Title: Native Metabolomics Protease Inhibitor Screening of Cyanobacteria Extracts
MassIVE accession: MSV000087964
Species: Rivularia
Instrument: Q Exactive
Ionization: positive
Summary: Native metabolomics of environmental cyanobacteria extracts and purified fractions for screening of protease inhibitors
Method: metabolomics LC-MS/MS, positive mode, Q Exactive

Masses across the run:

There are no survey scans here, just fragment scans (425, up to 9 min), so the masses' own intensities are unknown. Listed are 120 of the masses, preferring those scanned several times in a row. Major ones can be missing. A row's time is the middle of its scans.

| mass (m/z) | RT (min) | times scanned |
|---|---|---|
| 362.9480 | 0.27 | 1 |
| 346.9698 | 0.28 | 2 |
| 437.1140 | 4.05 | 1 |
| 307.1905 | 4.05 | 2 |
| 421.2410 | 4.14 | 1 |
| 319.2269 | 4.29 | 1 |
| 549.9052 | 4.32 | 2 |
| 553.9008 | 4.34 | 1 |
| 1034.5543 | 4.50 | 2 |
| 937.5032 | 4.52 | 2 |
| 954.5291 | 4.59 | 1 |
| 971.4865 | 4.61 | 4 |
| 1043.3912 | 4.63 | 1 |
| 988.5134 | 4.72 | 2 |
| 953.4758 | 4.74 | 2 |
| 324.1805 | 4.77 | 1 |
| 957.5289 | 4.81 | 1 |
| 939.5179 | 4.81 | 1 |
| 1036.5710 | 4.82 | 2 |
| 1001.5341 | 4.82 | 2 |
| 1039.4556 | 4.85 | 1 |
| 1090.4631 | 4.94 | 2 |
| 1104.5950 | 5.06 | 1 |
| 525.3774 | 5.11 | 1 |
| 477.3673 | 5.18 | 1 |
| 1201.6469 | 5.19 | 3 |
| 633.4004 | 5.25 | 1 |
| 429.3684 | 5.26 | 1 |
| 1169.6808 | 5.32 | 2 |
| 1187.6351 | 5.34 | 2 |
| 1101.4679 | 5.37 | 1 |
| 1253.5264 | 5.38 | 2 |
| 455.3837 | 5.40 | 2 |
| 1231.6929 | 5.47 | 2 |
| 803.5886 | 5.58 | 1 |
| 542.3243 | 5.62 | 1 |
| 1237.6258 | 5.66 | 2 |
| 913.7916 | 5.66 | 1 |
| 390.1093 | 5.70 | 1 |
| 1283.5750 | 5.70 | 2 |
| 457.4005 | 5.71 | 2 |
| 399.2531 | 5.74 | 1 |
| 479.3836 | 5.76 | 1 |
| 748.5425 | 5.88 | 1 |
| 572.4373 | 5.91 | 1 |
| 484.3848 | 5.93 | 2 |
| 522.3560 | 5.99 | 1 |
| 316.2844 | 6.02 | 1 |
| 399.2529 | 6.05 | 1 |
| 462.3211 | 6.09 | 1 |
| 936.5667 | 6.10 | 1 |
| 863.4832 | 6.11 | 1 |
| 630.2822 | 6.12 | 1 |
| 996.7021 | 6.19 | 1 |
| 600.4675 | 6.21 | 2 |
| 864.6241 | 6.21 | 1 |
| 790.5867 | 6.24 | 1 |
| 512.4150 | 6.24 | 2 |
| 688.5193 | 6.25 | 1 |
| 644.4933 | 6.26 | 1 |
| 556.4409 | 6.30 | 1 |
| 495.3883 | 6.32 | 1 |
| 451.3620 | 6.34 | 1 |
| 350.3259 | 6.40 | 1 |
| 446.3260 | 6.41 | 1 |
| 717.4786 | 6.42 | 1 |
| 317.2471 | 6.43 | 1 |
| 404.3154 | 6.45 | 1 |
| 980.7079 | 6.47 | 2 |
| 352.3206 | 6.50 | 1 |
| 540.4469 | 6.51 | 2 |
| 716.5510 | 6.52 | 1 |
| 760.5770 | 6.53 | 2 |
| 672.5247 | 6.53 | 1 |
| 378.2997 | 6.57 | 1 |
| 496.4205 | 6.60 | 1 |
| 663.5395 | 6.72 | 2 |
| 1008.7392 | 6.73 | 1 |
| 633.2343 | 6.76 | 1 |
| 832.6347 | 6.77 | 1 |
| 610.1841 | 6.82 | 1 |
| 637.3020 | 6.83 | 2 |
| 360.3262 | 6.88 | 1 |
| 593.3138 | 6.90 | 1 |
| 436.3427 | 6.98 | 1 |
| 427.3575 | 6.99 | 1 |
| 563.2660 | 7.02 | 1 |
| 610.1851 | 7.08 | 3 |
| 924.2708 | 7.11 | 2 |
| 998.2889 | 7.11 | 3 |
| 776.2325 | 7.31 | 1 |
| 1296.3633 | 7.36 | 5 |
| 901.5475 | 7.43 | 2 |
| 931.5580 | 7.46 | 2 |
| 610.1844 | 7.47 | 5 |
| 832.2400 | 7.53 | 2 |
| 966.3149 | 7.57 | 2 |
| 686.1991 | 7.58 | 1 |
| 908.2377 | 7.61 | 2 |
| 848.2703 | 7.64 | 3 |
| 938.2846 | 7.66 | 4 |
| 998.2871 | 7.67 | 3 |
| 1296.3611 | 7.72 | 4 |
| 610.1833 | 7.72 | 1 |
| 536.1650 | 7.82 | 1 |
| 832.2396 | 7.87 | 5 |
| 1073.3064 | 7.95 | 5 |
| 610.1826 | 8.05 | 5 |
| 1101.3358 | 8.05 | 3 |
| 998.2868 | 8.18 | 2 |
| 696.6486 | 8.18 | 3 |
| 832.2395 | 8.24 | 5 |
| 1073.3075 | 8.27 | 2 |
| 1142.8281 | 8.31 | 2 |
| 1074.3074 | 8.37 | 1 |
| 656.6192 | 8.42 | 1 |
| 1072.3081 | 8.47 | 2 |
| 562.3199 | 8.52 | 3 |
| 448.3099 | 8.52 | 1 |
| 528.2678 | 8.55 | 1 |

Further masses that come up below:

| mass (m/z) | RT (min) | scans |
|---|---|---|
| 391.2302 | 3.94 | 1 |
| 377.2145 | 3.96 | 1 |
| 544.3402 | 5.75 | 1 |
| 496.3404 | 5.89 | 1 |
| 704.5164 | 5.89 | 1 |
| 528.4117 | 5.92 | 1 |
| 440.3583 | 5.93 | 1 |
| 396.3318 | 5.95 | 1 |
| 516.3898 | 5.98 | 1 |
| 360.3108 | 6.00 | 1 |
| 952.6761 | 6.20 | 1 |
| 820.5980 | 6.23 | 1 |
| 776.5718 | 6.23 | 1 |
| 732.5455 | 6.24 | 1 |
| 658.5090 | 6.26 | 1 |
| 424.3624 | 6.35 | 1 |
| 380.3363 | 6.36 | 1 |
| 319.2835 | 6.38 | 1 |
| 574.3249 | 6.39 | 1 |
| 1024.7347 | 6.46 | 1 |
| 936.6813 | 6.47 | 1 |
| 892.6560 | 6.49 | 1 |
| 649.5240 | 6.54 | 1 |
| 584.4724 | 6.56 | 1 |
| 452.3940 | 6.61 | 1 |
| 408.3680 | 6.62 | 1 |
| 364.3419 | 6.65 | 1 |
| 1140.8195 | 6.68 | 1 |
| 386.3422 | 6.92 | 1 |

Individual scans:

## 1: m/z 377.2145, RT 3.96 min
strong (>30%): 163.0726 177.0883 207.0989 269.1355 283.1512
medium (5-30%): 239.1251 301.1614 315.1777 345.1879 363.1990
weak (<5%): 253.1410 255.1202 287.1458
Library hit: COCN(CO)c1nc(N(COC)COC)nc(N(COC)COC)n1; C14H28N6O6; [M+H]+.
Peak assignments:
239.1251 C8H19N2O6+
253.1410 C9H21N2O6+
283.1512 C11H19N6O3+
287.1458 C10H19N6O4+ (loss of C4H10O2)
301.1614 C11H21N6O4+ (loss of C3H8O2)

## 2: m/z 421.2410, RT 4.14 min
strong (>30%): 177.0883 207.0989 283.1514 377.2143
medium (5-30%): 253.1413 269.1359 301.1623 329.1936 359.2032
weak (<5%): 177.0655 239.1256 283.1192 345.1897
[M+H]+ of C16H32N6O7, probably COCOCN(COC)c1nc(N(COC)COC)nc(N(COC)COC)n1. Likely class: Organonitrogen compounds.
Peak assignments:
253.1413 C9H21N2O6+
269.1359 C9H21N2O7+
283.1514 C10H23N2O7+
301.1623 C11H21N6O4+
329.1936 C13H25N6O4+ (loss of C3H8O3)
345.1897 C13H25N6O5+ (*N(COC)c1nc(N(COC)COC)nc(N(COC)COC)n1)
359.2032 C14H27N6O5+ (*CN(COC)c1nc(N(COC)COC)nc(N(COC)COC)n1)
377.2143 C14H29N6O6+ (loss of C2H4O)
Candidates for C16H32N6O7 [M+H]+, with the chance of each:
COCOCN(COC)c1nc(N(COC)COC)nc(N(COC)COC)n1: 0.75
none of these: 0.25

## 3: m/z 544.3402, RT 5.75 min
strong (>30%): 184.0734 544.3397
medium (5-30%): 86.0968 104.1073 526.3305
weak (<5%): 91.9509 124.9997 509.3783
LPC 20:4, C28H50NO7P, [M+H]+; lysophosphatidylcholine by its class-specific fragments.
Peak assignments:
86.0968 C5H12N+
104.1073 C5H14NO+
184.0734 C5H15NO4P+
526.3305 C28H49NO6P+ (loss of H2O)
544.3397 precursor

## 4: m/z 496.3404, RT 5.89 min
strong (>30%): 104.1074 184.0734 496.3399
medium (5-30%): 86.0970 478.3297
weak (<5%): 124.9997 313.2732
Lipid: LPC 16:0 (C24H50NO7P, [M+H]+).
Peak assignments:
86.0970 C5H12N+
104.1074 C5H14NO+
184.0734 C5H15NO4P+
478.3297 C24H49NO6P+ (loss of H2O)
496.3399 precursor

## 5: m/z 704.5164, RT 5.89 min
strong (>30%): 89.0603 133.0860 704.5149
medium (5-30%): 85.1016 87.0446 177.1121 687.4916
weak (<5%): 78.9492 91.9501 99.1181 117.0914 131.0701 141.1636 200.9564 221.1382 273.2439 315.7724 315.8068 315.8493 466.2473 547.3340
[M+NH4]+ of C34H70O13; a weak lead is CCCCCCCCCCOCCOCCOCCOCCOCCOCCOCCOCCOCCOCCOCCOCCO or something close to it. Likely class: Organooxygen compounds.
Peak assignments:
85.1016 C6H13+
87.0446 C4H7O2+
89.0603 C4H9O2+
117.0914 C6H13O2+
133.0860 C6H13O3+
141.1636 C10H21+
177.1121 C8H17O4+
221.1382 C10H21O5+
273.2439 C16H33O3+
547.3340 C24H51O13+
687.4916 C34H71O13+ (loss of NH3)
704.5149 precursor

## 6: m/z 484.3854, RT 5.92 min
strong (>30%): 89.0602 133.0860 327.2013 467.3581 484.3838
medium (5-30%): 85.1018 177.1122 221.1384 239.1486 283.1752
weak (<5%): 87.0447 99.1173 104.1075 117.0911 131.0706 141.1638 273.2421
[M+NH4]+ of C24H50O8; a weak lead is CCCCCCCCCCOCCOCCOCCOCCOCCOCCOCCO or something close to it. Likely class: Organooxygen compounds.
Peak assignments:
85.1018 C6H13+
89.0602 C4H9O2+
133.0860 C6H13O3+
177.1122 C8H17O4+
221.1384 C10H21O5+
239.1486 C10H23O6+
283.1752 C12H27O7+
327.2013 C14H31O8+
467.3581 C24H51O8+ (loss of NH3)
484.3838 precursor

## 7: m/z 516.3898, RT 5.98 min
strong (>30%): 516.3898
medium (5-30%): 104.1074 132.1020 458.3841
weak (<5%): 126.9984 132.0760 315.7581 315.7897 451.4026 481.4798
[M+H]+ of C28H53NO7; a weak lead is LDGCC 18:1, CCCCCCCCC=CCCCCCCCC(=O)OCC(O)COC(OCC[N+](C)(C)C)C(=O)[O-] or something close to it.
Peak assignments:
104.1074 C5H14NO+
132.1020 C6H14NO2+
458.3841 C26H52NO5+ (loss of C2H2O2)
516.3898 precursor

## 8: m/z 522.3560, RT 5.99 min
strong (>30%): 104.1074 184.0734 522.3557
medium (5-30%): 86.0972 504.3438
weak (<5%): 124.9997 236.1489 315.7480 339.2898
lysophosphatidylcholine; LPC 18:1; C26H52NO7P; [M+H]+.
Peak assignments:
86.0972 C5H12N+
104.1074 C5H14NO+
184.0734 C5H15NO4P+
504.3438 C26H51NO6P+ (loss of H2O)
522.3557 precursor

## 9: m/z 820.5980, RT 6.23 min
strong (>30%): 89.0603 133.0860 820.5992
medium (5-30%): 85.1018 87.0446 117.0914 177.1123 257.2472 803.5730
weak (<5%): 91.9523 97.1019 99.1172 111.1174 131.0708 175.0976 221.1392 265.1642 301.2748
[M+NH4]+ of C40H82O15; a weak lead is CCCCCCCCCCCCOCCOCCOCCOCCOCCOCCOCCOCCOCCOCCOCCOCCOCCOCCO or something close to it. Likely class: Organooxygen compounds.
Peak assignments:
85.1018 C6H13+
87.0446 C4H7O2+
89.0603 C4H9O2+
97.1019 C7H13+
117.0914 C6H13O2+
131.0708 C6H11O3+
133.0860 C6H13O3+
177.1123 C8H17O4+
257.2472 C16H33O2+
803.5730 C40H83O15+ (loss of NH3)
820.5992 precursor

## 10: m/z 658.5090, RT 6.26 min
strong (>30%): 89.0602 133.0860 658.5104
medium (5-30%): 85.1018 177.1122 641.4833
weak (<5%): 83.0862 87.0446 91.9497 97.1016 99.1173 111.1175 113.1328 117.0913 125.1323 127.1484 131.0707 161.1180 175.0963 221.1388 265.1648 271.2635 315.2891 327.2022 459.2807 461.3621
[M+NH4]+ of C33H68O11; a weak lead is C13-Alcohol-10-ethoxylate, CCCCCCCCCCCCCOCCOCCOCCOCCOCCOCCOCCOCCOCCOCCO or something close to it. Likely class: Organooxygen compounds.
Peak assignments:
83.0862 C6H11+
85.1018 C6H13+
87.0446 C4H7O2+
89.0602 C4H9O2+
111.1175 C8H15+
117.0913 C6H13O2+
131.0707 C6H11O3+
133.0860 C6H13O3+
177.1122 C8H17O4+
221.1388 C10H21O5+
271.2635 C17H35O2+
315.2891 C19H39O3+
459.2807 C20H43O11+
641.4833 C33H69O11+ (loss of NH3)
658.5104 precursor
Candidates for C33H68O11 [M+NH4]+, with the chance of each:
C13-Alcohol-10-ethoxylate, CCCCCCCCCCCCCOCCOCCOCCOCCOCCOCCOCCOCCOCCOCCO: 0.41
CC(C)CCCCCCCCCCOCCOCCOCCOCCOCCOCCOCCOCCOCCOCCO: 0.05
none of these: 0.54

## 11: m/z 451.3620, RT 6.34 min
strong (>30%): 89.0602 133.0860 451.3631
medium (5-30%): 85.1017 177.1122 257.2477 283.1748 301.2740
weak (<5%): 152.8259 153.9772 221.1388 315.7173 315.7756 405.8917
[M+H]+ of C24H50O7; a weak lead is Hexaethylene glycol monododecyl ether, CCCCCCCCCCCCOCCOCCOCCOCCOCCOCCO or something close to it. Likely class: Organooxygen compounds.
Peak assignments:
85.1017 C6H13+
257.2477 C16H33O2+
283.1748 C12H27O7+
301.2740 C18H37O3+
451.3631 precursor

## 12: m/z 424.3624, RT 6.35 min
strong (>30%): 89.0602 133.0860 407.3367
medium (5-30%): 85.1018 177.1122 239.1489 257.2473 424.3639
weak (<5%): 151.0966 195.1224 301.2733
[M+NH4]+ of C22H46O6; probably Laureth-5, CCCCCCCCCCCCOCCOCCOCCOCCOCCO or a near isomer. Likely class: Organooxygen compounds.
Peak assignments:
85.1018 C6H13+
239.1489 C10H23O6+
407.3367 C22H47O6+ (loss of NH3)
424.3639 precursor

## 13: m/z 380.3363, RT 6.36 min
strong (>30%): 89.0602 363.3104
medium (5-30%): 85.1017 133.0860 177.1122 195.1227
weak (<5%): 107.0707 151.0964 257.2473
[M+NH4]+ of C20H42O5; probably 3,6,9,12-Tetraoxatetracosan-1-ol, CCCCCCCCCCCCOCCOCCOCCOCCO or a near isomer. Likely class: Organooxygen compounds.
Peak assignments:
85.1017 C6H13+
195.1227 C8H19O5+
363.3104 C20H43O5+ (loss of NH3)

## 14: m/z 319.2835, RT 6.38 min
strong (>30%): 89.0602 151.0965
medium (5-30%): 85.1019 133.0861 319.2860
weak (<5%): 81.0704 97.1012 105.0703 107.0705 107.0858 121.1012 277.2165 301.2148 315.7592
Level 2: Triethylene Glycol Monododecyl Ether | C18H38O4 | [M+H]+ | CCCCCCCCCCCCOCCOCCOCCO Chain, branch and double-bond positions are not determined.
Peak assignments:
85.1019 C6H13+
97.1012 C7H13+
107.0705 C4H11O3+
151.0965 C6H15O4+
319.2860 precursor

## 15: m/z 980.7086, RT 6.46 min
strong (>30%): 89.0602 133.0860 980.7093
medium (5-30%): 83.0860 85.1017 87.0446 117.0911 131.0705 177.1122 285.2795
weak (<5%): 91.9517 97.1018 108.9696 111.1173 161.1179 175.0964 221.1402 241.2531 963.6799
[M+NH4]+ of C48H98O18; a weak lead is CCCCCCCCCCCCCCOCCOCCOCCOCCOCCOCCOCCOCCOCCOCCOCCOCCOCCOCCOCCOCCOCCO or something close to it.
Peak assignments:
83.0860 C6H11+
85.1017 C6H13+
87.0446 C4H7O2+
89.0602 C4H9O2+
97.1018 C7H13+
117.0911 C6H13O2+
131.0705 C6H11O3+
133.0860 C6H13O3+
177.1122 C8H17O4+
285.2795 C18H37O2+
980.7093 precursor
Candidates for C48H98O18 [M+NH4]+, with the chance of each:
CCCCCCCCCCCCCCOCCOCCOCCOCCOCCOCCOCCOCCOCCOCCOCCOCCOCCOCCOCCOCCOCCO: 0.30
none of these: 0.70

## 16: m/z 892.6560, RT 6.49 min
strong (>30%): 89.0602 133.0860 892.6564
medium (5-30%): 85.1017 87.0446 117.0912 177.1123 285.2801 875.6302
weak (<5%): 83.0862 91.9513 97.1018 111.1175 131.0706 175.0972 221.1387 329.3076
[M+NH4]+ of C44H90O16; a weak lead is CCCCCCCCCCCCCCOCCOCCOCCOCCOCCOCCOCCOCCOCCOCCOCCOCCOCCOCCOCCO or something close to it.
Peak assignments:
85.1017 C6H13+
87.0446 C4H7O2+
89.0602 C4H9O2+
97.1018 C7H13+
117.0912 C6H13O2+
131.0706 C6H11O3+
133.0860 C6H13O3+
177.1123 C8H17O4+
285.2801 C18H37O2+
875.6302 C44H91O16+ (loss of NH3)
892.6564 precursor
Candidates for C44H90O16 [M+NH4]+, with the chance of each:
CCCCCCCCCCCCCCOCCOCCOCCOCCOCCOCCOCCOCCOCCOCCOCCOCCOCCOCCOCCO: 0.33
none of these: 0.67

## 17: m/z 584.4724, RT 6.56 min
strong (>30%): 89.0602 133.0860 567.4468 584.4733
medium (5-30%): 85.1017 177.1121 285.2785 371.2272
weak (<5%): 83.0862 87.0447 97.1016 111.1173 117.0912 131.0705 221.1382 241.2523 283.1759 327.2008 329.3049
[M+NH4]+ of C30H62O9; a weak lead is CCCCCCCCCCCCCCOCCOCCOCCOCCOCCOCCOCCOCCO or something close to it. Likely class: Organooxygen compounds.
Peak assignments:
85.1017 C6H13+
87.0447 C4H7O2+
89.0602 C4H9O2+
97.1016 C7H13+
117.0912 C6H13O2+
133.0860 C6H13O3+
177.1121 C8H17O4+
221.1382 C10H21O5+
285.2785 C18H37O2+
371.2272 C16H35O9+
567.4468 C30H63O9+ (loss of NH3)
584.4733 precursor

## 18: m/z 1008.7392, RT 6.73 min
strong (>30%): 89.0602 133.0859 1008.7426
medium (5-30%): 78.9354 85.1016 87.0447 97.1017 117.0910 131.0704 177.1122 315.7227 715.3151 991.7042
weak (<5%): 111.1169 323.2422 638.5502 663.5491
[M+NH4]+ of C50H102O18; a weak lead is CCCCCCCCCCCCCCCCOCCOCCOCCOCCOCCOCCOCCOCCOCCOCCOCCOCCOCCOCCOCCOCCOCCO or something close to it.
Peak assignments:
85.1016 C6H13+
87.0447 C4H7O2+
89.0602 C4H9O2+
97.1017 C7H13+
111.1169 C8H15+
117.0910 C6H13O2+
131.0704 C6H11O3+
133.0859 C6H13O3+
177.1122 C8H17O4+
323.2422 C16H35O6+
1008.7426 precursor

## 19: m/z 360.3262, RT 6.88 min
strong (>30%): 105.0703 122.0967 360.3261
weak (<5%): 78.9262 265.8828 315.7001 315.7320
[M+H]+ of C24H41NO; a weak lead is C16 0 N-Acyl 2-phenylethylamine, CCCCCCCCCCCCCCCC(=O)NCCc1ccccc1 or something close to it.
Peak assignments:
105.0703 C8H9+
122.0967 C8H12N+
360.3261 precursor

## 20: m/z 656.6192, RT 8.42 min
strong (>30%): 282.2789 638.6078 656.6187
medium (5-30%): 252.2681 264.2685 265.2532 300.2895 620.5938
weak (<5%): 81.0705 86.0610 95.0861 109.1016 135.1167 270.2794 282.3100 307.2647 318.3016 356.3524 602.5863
Tentatively the lipid Cer 40:0;O4 (C40H81NO5, [M+H]+).
Peak assignments:
252.2681 C17H34N+
264.2685 C18H34N+
265.2532 C18H33O+
282.2789 C18H36NO+
300.2895 C18H38NO2+
356.3524 C22H46NO2+
602.5863 C40H76NO2+ (loss of 3 H2O)
638.6078 C40H80NO4+ (loss of H2O)
656.6187 precursor

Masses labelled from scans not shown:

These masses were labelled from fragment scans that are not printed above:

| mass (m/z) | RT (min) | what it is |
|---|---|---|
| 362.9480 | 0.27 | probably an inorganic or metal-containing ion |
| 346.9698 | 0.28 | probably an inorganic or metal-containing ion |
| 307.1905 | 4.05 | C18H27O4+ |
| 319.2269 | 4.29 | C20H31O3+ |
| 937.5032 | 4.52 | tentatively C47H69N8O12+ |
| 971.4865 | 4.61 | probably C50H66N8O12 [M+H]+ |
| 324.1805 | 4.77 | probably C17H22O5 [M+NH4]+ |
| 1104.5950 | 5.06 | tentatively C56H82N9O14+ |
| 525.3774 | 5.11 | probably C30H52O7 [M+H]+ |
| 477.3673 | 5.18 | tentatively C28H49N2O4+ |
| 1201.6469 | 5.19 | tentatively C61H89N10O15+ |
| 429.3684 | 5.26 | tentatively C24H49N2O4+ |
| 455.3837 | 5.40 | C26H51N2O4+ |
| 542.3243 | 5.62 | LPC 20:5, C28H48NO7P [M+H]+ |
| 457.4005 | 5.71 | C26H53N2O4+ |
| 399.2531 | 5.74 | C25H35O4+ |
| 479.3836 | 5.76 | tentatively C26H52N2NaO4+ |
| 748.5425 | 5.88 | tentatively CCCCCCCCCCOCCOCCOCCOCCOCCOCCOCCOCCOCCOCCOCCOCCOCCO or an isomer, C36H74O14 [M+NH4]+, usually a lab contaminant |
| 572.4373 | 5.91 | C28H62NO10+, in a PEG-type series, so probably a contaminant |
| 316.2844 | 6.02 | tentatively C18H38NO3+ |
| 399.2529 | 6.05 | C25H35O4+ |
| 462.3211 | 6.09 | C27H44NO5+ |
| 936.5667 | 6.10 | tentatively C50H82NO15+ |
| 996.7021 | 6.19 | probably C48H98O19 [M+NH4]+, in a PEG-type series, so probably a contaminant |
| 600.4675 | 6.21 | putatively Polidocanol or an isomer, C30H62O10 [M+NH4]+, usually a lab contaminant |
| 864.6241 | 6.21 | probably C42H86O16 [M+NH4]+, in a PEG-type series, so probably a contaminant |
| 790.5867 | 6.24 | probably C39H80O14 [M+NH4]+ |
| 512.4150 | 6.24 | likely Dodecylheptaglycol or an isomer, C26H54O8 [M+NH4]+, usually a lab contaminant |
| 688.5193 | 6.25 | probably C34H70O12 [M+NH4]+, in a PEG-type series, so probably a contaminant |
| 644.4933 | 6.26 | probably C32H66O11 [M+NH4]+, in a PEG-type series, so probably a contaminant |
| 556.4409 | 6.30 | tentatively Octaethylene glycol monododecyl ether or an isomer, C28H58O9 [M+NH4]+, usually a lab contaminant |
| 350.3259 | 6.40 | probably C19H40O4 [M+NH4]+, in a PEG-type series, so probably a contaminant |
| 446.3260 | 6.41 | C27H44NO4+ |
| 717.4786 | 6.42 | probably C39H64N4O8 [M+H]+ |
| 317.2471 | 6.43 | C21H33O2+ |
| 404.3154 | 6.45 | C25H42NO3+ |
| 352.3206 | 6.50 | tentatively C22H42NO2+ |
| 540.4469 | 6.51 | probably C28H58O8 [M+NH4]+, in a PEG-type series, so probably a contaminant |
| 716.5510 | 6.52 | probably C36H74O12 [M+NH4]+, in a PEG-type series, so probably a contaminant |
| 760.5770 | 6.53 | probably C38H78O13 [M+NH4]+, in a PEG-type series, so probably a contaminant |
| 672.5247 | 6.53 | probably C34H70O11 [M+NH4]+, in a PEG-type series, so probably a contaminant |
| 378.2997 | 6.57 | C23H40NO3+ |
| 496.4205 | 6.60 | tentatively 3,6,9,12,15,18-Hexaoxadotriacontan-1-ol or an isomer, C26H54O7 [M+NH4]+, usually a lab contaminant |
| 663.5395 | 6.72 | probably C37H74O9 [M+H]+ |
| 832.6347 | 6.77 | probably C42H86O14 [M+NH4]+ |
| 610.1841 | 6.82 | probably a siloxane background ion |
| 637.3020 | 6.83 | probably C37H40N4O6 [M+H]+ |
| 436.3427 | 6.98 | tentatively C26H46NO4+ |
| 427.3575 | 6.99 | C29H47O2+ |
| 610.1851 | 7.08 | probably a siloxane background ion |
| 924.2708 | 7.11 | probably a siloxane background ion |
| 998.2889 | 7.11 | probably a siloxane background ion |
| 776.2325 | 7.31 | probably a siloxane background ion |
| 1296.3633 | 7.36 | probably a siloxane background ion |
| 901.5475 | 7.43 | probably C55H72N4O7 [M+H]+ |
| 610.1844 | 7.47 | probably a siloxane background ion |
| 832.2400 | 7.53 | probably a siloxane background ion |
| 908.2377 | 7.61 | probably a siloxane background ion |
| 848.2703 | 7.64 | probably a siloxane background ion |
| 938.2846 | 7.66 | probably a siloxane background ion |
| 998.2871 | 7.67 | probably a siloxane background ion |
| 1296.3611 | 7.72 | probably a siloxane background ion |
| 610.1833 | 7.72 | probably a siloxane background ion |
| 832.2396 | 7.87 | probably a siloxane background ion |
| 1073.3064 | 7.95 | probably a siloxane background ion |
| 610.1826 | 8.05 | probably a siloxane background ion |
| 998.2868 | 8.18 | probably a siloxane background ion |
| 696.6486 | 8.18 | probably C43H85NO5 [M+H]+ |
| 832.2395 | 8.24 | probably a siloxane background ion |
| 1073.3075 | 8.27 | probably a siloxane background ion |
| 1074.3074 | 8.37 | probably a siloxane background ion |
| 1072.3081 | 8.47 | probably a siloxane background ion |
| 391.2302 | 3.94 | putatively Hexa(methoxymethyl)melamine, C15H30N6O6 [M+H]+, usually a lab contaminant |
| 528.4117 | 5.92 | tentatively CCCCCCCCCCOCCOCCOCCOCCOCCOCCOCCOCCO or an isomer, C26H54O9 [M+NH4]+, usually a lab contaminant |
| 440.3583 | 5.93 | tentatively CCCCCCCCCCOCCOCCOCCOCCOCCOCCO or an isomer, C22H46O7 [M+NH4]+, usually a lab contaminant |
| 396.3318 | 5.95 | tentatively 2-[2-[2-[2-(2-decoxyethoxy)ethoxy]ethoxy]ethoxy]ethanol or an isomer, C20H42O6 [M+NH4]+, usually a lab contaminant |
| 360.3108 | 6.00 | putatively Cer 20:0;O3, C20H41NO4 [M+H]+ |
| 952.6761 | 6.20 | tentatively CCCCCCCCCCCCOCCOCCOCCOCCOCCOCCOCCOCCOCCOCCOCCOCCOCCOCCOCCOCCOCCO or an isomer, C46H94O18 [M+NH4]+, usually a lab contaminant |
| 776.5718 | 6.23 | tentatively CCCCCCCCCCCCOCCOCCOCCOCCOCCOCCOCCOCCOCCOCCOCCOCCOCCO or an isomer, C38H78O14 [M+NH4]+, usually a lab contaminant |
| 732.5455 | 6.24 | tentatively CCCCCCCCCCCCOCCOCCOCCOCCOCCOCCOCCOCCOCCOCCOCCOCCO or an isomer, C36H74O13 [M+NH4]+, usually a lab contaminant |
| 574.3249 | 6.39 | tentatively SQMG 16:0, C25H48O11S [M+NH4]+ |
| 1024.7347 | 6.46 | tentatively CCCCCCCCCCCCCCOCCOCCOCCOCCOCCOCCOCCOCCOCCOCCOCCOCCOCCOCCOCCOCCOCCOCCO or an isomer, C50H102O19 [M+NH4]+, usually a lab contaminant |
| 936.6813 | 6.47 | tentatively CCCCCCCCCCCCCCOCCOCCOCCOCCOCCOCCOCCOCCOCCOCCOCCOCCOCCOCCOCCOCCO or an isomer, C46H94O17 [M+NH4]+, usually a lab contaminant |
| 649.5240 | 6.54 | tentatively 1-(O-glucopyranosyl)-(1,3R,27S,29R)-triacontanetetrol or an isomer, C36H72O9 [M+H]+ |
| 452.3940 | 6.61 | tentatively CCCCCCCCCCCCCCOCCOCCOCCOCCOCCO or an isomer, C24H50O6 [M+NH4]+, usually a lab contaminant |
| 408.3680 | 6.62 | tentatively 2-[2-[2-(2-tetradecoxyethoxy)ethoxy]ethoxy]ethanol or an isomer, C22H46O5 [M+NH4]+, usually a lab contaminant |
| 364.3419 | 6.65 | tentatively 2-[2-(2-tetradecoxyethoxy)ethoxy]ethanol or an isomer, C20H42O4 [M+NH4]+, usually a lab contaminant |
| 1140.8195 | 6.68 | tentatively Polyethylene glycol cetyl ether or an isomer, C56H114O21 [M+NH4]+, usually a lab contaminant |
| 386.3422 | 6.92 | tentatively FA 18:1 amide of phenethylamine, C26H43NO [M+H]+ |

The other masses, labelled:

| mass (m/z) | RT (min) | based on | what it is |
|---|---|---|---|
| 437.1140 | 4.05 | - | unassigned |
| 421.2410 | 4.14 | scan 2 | likely COCOCN(COC)c1nc(N(COC)COC)nc(N(COC)COC)n1, C16H32N6O7 [M+H]+, usually a lab contaminant |
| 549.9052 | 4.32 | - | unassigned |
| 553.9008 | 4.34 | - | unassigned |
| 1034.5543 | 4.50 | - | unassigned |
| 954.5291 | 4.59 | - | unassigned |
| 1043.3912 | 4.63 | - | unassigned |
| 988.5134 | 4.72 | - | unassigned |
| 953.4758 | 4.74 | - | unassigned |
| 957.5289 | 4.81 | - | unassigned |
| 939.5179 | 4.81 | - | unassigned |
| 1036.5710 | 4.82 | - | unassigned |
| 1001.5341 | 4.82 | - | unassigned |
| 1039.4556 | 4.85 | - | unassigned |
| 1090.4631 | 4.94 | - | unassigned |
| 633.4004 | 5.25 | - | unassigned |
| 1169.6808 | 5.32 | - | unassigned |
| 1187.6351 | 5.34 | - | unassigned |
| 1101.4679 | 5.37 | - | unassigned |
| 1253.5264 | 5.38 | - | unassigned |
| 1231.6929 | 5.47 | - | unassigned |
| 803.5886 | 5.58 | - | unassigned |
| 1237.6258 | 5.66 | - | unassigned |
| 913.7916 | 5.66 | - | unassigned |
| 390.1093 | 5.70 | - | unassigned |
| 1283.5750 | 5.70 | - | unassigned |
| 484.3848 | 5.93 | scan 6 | tentatively CCCCCCCCCCOCCOCCOCCOCCOCCOCCOCCO or an isomer, C24H50O8 [M+NH4]+, usually a lab contaminant |
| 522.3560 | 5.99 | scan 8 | LPC 18:1, C26H52NO7P [M+H]+ |
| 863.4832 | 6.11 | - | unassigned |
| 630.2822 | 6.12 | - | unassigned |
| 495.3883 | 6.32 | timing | probably [M+H]+ of the molecule that gives 512.4150 (likely Dodecylheptaglycol or an isomer), usually a lab contaminant |
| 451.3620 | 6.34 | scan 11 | tentatively Hexaethylene glycol monododecyl ether or an isomer, C24H50O7 [M+H]+, usually a lab contaminant |
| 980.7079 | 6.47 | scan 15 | tentatively CCCCCCCCCCCCCCOCCOCCOCCOCCOCCOCCOCCOCCOCCOCCOCCOCCOCCOCCOCCOCCOCCO or an isomer, C48H98O18 [M+NH4]+, usually a lab contaminant |
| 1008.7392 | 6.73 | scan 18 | tentatively CCCCCCCCCCCCCCCCOCCOCCOCCOCCOCCOCCOCCOCCOCCOCCOCCOCCOCCOCCOCCOCCOCCO or an isomer, C50H102O18 [M+NH4]+, usually a lab contaminant |
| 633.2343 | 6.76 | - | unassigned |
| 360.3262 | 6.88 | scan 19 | tentatively C16 0 N-Acyl 2-phenylethylamine or an isomer, C24H41NO [M+H]+ |
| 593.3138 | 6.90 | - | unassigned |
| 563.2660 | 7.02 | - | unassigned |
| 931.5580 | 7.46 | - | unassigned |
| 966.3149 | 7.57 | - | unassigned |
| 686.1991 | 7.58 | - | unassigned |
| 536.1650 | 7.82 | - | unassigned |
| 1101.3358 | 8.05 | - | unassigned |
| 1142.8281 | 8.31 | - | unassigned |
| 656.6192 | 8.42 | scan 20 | tentatively Cer 40:0;O4, C40H81NO5 [M+H]+ |
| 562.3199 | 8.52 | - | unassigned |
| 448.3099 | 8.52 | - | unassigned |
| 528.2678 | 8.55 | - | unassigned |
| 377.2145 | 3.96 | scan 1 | putatively COCN(CO)c1nc(N(COC)COC)nc(N(COC)COC)n1, C14H28N6O6 [M+H]+, usually a lab contaminant |
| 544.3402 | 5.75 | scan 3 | LPC 20:4, C28H50NO7P [M+H]+ |
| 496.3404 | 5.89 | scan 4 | LPC 16:0, C24H50NO7P [M+H]+ |
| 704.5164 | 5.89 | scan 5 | tentatively CCCCCCCCCCOCCOCCOCCOCCOCCOCCOCCOCCOCCOCCOCCOCCO or an isomer, C34H70O13 [M+NH4]+, usually a lab contaminant |
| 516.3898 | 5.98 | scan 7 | tentatively LDGCC 18:1 or an isomer, C28H53NO7 [M+H]+ |
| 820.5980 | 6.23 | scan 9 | tentatively CCCCCCCCCCCCOCCOCCOCCOCCOCCOCCOCCOCCOCCOCCOCCOCCOCCOCCO or an isomer, C40H82O15 [M+NH4]+, usually a lab contaminant |
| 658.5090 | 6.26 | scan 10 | tentatively C13-Alcohol-10-ethoxylate or an isomer, C33H68O11 [M+NH4]+, usually a lab contaminant |
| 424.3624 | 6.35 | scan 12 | likely Laureth-5 or an isomer, C22H46O6 [M+NH4]+, usually a lab contaminant |
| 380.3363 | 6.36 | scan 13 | likely 3,6,9,12-Tetraoxatetracosan-1-ol or an isomer, C20H42O5 [M+NH4]+, usually a lab contaminant |
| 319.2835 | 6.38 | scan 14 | putatively Triethylene Glycol Monododecyl Ether or an isomer, C18H38O4 [M+H]+, usually a lab contaminant |
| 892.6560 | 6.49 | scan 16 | tentatively CCCCCCCCCCCCCCOCCOCCOCCOCCOCCOCCOCCOCCOCCOCCOCCOCCOCCOCCOCCO or an isomer, C44H90O16 [M+NH4]+, usually a lab contaminant |
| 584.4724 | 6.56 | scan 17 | tentatively CCCCCCCCCCCCCCOCCOCCOCCOCCOCCOCCOCCOCCO or an isomer, C30H62O9 [M+NH4]+, usually a lab contaminant |

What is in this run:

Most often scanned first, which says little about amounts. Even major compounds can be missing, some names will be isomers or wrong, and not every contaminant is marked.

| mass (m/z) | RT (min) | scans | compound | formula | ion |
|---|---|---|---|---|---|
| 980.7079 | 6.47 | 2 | tentatively CCCCCCCCCCCCCCOCCOCCOCCOCCOCCOCCOCCOCCOCCOCCOCCOCCOCCOCCOCCOCCOCCO or an isomer, usually a lab contaminant | C48H98O18 | [M+NH4]+ |
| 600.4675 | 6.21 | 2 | putatively Polidocanol or an isomer, usually a lab contaminant | C30H62O10 | [M+NH4]+ |
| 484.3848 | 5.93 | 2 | tentatively CCCCCCCCCCOCCOCCOCCOCCOCCOCCOCCO or an isomer, usually a lab contaminant | C24H50O8 | [M+NH4]+ |
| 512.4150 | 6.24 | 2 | likely Dodecylheptaglycol or an isomer, usually a lab contaminant | C26H54O8 | [M+NH4]+ |
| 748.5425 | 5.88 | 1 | tentatively CCCCCCCCCCOCCOCCOCCOCCOCCOCCOCCOCCOCCOCCOCCOCCOCCO or an isomer, usually a lab contaminant | C36H74O14 | [M+NH4]+ |
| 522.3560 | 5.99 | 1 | LPC 18:1 | C26H52NO7P | [M+H]+ |
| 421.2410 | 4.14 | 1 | likely COCOCN(COC)c1nc(N(COC)COC)nc(N(COC)COC)n1, usually a lab contaminant | C16H32N6O7 | [M+H]+ |
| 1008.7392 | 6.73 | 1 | tentatively CCCCCCCCCCCCCCCCOCCOCCOCCOCCOCCOCCOCCOCCOCCOCCOCCOCCOCCOCCOCCOCCOCCO or an isomer, usually a lab contaminant | C50H102O18 | [M+NH4]+ |
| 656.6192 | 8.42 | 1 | tentatively Cer 40:0;O4 | C40H81NO5 | [M+H]+ |
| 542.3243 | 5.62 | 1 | LPC 20:5 | C28H48NO7P | [M+H]+ |
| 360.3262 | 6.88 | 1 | tentatively C16 0 N-Acyl 2-phenylethylamine or an isomer | C24H41NO | [M+H]+ |
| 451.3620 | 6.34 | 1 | tentatively Hexaethylene glycol monododecyl ether or an isomer, usually a lab contaminant | C24H50O7 | [M+H]+ |
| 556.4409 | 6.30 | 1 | tentatively Octaethylene glycol monododecyl ether or an isomer, usually a lab contaminant | C28H58O9 | [M+NH4]+ |
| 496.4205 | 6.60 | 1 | tentatively 3,6,9,12,15,18-Hexaoxadotriacontan-1-ol or an isomer, usually a lab contaminant | C26H54O7 | [M+NH4]+ |
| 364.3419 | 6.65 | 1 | tentatively 2-[2-(2-tetradecoxyethoxy)ethoxy]ethanol or an isomer, usually a lab contaminant | C20H42O4 | [M+NH4]+ |
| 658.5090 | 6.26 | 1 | tentatively C13-Alcohol-10-ethoxylate or an isomer, usually a lab contaminant | C33H68O11 | [M+NH4]+ |
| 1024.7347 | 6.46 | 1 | tentatively CCCCCCCCCCCCCCOCCOCCOCCOCCOCCOCCOCCOCCOCCOCCOCCOCCOCCOCCOCCOCCOCCOCCO or an isomer, usually a lab contaminant | C50H102O19 | [M+NH4]+ |
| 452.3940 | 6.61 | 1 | tentatively CCCCCCCCCCCCCCOCCOCCOCCOCCOCCO or an isomer, usually a lab contaminant | C24H50O6 | [M+NH4]+ |
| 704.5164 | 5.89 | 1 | tentatively CCCCCCCCCCOCCOCCOCCOCCOCCOCCOCCOCCOCCOCCOCCOCCO or an isomer, usually a lab contaminant | C34H70O13 | [M+NH4]+ |
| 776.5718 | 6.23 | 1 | tentatively CCCCCCCCCCCCOCCOCCOCCOCCOCCOCCOCCOCCOCCOCCOCCOCCOCCO or an isomer, usually a lab contaminant | C38H78O14 | [M+NH4]+ |
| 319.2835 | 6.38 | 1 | putatively Triethylene Glycol Monododecyl Ether or an isomer, usually a lab contaminant | C18H38O4 | [M+H]+ |
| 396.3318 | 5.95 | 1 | tentatively 2-[2-[2-[2-(2-decoxyethoxy)ethoxy]ethoxy]ethoxy]ethanol or an isomer, usually a lab contaminant | C20H42O6 | [M+NH4]+ |
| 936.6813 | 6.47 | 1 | tentatively CCCCCCCCCCCCCCOCCOCCOCCOCCOCCOCCOCCOCCOCCOCCOCCOCCOCCOCCOCCOCCO or an isomer, usually a lab contaminant | C46H94O17 | [M+NH4]+ |
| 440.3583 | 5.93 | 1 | tentatively CCCCCCCCCCOCCOCCOCCOCCOCCOCCO or an isomer, usually a lab contaminant | C22H46O7 | [M+NH4]+ |
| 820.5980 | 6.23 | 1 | tentatively CCCCCCCCCCCCOCCOCCOCCOCCOCCOCCOCCOCCOCCOCCOCCOCCOCCOCCO or an isomer, usually a lab contaminant | C40H82O15 | [M+NH4]+ |
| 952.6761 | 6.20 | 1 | tentatively CCCCCCCCCCCCOCCOCCOCCOCCOCCOCCOCCOCCOCCOCCOCCOCCOCCOCCOCCOCCOCCO or an isomer, usually a lab contaminant | C46H94O18 | [M+NH4]+ |
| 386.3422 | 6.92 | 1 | tentatively FA 18:1 amide of phenethylamine | C26H43NO | [M+H]+ |
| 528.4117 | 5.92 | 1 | tentatively CCCCCCCCCCOCCOCCOCCOCCOCCOCCOCCOCCO or an isomer, usually a lab contaminant | C26H54O9 | [M+NH4]+ |
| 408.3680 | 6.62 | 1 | tentatively 2-[2-[2-(2-tetradecoxyethoxy)ethoxy]ethoxy]ethanol or an isomer, usually a lab contaminant | C22H46O5 | [M+NH4]+ |
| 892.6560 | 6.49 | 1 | tentatively CCCCCCCCCCCCCCOCCOCCOCCOCCOCCOCCOCCOCCOCCOCCOCCOCCOCCOCCOCCO or an isomer, usually a lab contaminant | C44H90O16 | [M+NH4]+ |
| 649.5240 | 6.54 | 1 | tentatively 1-(O-glucopyranosyl)-(1,3R,27S,29R)-triacontanetetrol or an isomer | C36H72O9 | [M+H]+ |
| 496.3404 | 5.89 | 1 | LPC 16:0 | C24H50NO7P | [M+H]+ |
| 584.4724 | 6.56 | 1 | tentatively CCCCCCCCCCCCCCOCCOCCOCCOCCOCCOCCOCCOCCO or an isomer, usually a lab contaminant | C30H62O9 | [M+NH4]+ |
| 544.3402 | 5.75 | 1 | LPC 20:4 | C28H50NO7P | [M+H]+ |
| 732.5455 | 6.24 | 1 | tentatively CCCCCCCCCCCCOCCOCCOCCOCCOCCOCCOCCOCCOCCOCCOCCOCCO or an isomer, usually a lab contaminant | C36H74O13 | [M+NH4]+ |
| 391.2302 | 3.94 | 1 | putatively Hexa(methoxymethyl)melamine, usually a lab contaminant | C15H30N6O6 | [M+H]+ |
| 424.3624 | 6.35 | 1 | likely Laureth-5 or an isomer, usually a lab contaminant | C22H46O6 | [M+NH4]+ |
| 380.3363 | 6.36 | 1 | likely 3,6,9,12-Tetraoxatetracosan-1-ol or an isomer, usually a lab contaminant | C20H42O5 | [M+NH4]+ |
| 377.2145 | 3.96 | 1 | putatively COCN(CO)c1nc(N(COC)COC)nc(N(COC)COC)n1, usually a lab contaminant | C14H28N6O6 | [M+H]+ |
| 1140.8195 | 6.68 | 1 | tentatively Polyethylene glycol cetyl ether or an isomer, usually a lab contaminant | C56H114O21 | [M+NH4]+ |
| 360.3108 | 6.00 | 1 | putatively Cer 20:0;O3 | C20H41NO4 | [M+H]+ |
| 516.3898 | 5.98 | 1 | tentatively LDGCC 18:1 or an isomer | C28H53NO7 | [M+H]+ |
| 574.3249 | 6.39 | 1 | tentatively SQMG 16:0 | C25H48O11S | [M+NH4]+ |